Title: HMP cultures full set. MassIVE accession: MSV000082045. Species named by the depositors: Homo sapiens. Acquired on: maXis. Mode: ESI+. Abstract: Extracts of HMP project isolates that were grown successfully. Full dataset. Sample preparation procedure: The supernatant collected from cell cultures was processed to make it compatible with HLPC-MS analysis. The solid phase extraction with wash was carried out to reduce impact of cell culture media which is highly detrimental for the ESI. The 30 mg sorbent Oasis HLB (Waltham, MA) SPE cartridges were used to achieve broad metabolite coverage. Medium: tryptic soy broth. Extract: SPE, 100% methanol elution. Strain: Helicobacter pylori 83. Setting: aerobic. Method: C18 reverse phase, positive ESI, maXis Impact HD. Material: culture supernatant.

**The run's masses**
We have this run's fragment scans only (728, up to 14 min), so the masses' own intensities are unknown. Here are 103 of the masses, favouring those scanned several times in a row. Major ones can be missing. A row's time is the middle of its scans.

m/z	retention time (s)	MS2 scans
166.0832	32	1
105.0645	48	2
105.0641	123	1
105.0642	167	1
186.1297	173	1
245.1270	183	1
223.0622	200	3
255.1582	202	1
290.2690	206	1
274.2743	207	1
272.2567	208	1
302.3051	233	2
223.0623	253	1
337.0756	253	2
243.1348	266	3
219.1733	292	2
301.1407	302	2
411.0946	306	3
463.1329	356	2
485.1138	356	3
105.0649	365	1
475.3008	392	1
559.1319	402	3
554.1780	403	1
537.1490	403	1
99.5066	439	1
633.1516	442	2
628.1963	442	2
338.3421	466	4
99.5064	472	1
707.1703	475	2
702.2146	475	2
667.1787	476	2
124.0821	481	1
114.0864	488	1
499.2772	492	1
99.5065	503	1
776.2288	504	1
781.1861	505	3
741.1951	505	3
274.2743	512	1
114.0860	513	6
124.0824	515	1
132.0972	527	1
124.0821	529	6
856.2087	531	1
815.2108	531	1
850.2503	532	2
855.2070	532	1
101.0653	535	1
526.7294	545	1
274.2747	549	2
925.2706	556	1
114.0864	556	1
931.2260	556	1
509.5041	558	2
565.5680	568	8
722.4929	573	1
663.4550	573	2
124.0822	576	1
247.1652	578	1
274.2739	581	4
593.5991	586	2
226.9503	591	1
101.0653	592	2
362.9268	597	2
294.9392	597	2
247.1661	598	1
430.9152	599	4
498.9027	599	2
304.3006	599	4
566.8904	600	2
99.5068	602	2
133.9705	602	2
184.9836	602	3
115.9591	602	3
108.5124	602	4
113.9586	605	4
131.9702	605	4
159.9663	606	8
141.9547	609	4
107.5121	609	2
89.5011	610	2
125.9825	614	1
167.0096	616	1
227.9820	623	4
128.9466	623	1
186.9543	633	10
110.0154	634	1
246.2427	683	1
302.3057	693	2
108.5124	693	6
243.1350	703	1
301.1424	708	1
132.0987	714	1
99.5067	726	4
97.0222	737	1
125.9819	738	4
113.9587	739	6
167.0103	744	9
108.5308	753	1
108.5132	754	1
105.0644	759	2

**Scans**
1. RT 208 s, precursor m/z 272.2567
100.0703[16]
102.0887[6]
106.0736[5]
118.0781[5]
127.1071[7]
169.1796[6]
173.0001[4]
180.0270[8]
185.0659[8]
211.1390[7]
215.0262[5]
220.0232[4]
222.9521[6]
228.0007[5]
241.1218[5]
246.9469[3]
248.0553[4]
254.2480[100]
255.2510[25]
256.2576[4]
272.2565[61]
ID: C16H34NO2+; most likely C16H33NO2 as [M+H]+. No structure assigned. This scan alone may not settle the call.
Peaks:
- m/z 272.2565 C16H34NO2+ precursor
- m/z 254.2480 C16H32NO+

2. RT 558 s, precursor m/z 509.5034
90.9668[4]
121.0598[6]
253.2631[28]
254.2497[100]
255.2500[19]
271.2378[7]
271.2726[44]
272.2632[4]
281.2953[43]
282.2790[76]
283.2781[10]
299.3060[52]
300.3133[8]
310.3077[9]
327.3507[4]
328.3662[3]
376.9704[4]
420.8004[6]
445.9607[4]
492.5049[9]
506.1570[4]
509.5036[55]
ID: C32H65N2O2+; most likely C32H64N2O2 as [M+H]+. No structure assigned. Likely class: Fatty Acyls.
Structure candidates for C32H64N2O2 [M+H]+, most likely first:
- N-[2-(tetradecanoylamino)ethyl]hexadecanamide, CCCCCCCCCCCCCCCC(=O)NCCNC(=O)CCCCCCCCCCCCC: 50%
- something else: 50%
Peaks:
- m/z 509.5036 C32H65N2O2+ precursor
- m/z 310.3077 C20H40NO+
- m/z 299.3060 C18H39N2O+
- m/z 282.2790 C18H36NO+
- m/z 281.2953 C18H37N2+
- m/z 271.2726 C16H35N2O+
- m/z 271.2378 C15H31N2O2+
- m/z 253.2631 C16H33N2+

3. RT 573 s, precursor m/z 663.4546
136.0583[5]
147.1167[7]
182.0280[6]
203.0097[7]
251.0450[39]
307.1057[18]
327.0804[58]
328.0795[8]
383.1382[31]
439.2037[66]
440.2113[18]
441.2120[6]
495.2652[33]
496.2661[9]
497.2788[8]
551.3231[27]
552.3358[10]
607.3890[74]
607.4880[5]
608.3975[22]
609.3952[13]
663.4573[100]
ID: Level 3: C42H63O4P | [M+H]+ | Tris(2,4-di-tert-butylphenyl)phosphate or isomer | c1cc(OP(=O)(Oc2ccc(C(C)(C)C)cc2C(C)(C)C)Oc2ccc(C(C)(C)C)cc2C(C)(C)C)c(C(C)(C)C)cc1C(C)(C)C. Class: Organic phosphoric acids and derivatives.
Peaks:
- m/z 608.3975 C38H57O4P+•
- m/z 607.3890 C38H56O4P+
- m/z 552.3358 C34H49O4P+•
- m/z 497.2788 C30H42O4P+
- m/z 495.2652 C30H40O4P+
- m/z 440.2113 C26H33O4P+•
- m/z 439.2037 C26H32O4P+
- m/z 383.1382 C22H24O4P+

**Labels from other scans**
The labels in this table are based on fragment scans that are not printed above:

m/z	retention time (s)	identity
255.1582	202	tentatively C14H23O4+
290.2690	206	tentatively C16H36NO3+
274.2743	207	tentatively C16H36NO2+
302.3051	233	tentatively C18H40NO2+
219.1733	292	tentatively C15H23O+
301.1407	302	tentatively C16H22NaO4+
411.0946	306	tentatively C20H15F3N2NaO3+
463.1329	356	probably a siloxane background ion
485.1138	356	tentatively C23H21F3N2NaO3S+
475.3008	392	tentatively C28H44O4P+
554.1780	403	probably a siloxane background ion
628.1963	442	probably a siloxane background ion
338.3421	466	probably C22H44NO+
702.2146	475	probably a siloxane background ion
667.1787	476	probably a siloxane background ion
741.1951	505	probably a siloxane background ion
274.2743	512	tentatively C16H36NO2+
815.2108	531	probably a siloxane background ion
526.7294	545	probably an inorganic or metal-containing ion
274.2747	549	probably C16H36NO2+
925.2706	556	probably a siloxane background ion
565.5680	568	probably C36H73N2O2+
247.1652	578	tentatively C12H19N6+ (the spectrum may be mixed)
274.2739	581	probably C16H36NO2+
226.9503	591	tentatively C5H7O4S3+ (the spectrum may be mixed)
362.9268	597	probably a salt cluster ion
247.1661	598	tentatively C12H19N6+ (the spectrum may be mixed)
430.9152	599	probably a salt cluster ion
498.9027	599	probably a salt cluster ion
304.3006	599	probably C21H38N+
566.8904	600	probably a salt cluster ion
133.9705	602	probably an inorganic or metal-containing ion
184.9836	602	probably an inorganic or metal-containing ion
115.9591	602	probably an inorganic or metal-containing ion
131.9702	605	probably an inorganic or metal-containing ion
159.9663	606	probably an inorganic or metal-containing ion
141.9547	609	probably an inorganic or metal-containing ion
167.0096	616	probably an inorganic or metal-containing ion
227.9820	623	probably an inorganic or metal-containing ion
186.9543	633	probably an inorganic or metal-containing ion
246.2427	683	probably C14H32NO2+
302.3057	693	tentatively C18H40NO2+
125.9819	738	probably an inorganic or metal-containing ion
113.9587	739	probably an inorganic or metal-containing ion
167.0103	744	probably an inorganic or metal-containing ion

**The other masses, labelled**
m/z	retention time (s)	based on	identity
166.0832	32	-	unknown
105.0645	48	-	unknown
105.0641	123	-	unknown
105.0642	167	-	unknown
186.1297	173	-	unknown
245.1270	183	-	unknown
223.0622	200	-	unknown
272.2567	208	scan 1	probably C16H33NO2 [M+H]+
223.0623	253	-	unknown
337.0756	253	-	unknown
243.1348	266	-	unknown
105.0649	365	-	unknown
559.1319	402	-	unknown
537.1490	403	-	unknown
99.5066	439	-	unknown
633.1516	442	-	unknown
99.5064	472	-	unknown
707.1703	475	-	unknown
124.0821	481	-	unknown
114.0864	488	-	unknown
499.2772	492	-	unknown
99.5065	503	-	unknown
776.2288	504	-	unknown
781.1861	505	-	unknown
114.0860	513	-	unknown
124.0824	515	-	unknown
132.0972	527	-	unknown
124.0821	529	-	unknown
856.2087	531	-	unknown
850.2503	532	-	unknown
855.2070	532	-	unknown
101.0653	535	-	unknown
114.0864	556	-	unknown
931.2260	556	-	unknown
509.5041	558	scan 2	probably C32H64N2O2 [M+H]+
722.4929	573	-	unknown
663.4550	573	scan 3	tentatively Tris(2,4-di-tert-butylphenyl)phosphate or an isomer, C42H63O4P [M+H]+, usually a lab contaminant
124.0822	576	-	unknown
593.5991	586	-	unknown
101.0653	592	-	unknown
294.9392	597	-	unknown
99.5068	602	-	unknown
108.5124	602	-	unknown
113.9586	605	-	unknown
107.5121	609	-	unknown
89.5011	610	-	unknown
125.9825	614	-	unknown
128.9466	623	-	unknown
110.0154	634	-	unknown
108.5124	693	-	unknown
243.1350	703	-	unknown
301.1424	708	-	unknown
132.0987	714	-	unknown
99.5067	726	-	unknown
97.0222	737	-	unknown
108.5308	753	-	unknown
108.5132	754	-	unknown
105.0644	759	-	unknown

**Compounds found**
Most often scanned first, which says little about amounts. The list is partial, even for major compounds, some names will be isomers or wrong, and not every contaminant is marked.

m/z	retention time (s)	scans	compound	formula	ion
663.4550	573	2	tentatively Tris(2,4-di-tert-butylphenyl)phosphate or an isomer, usually a lab contaminant	C42H63O4P	[M+H]+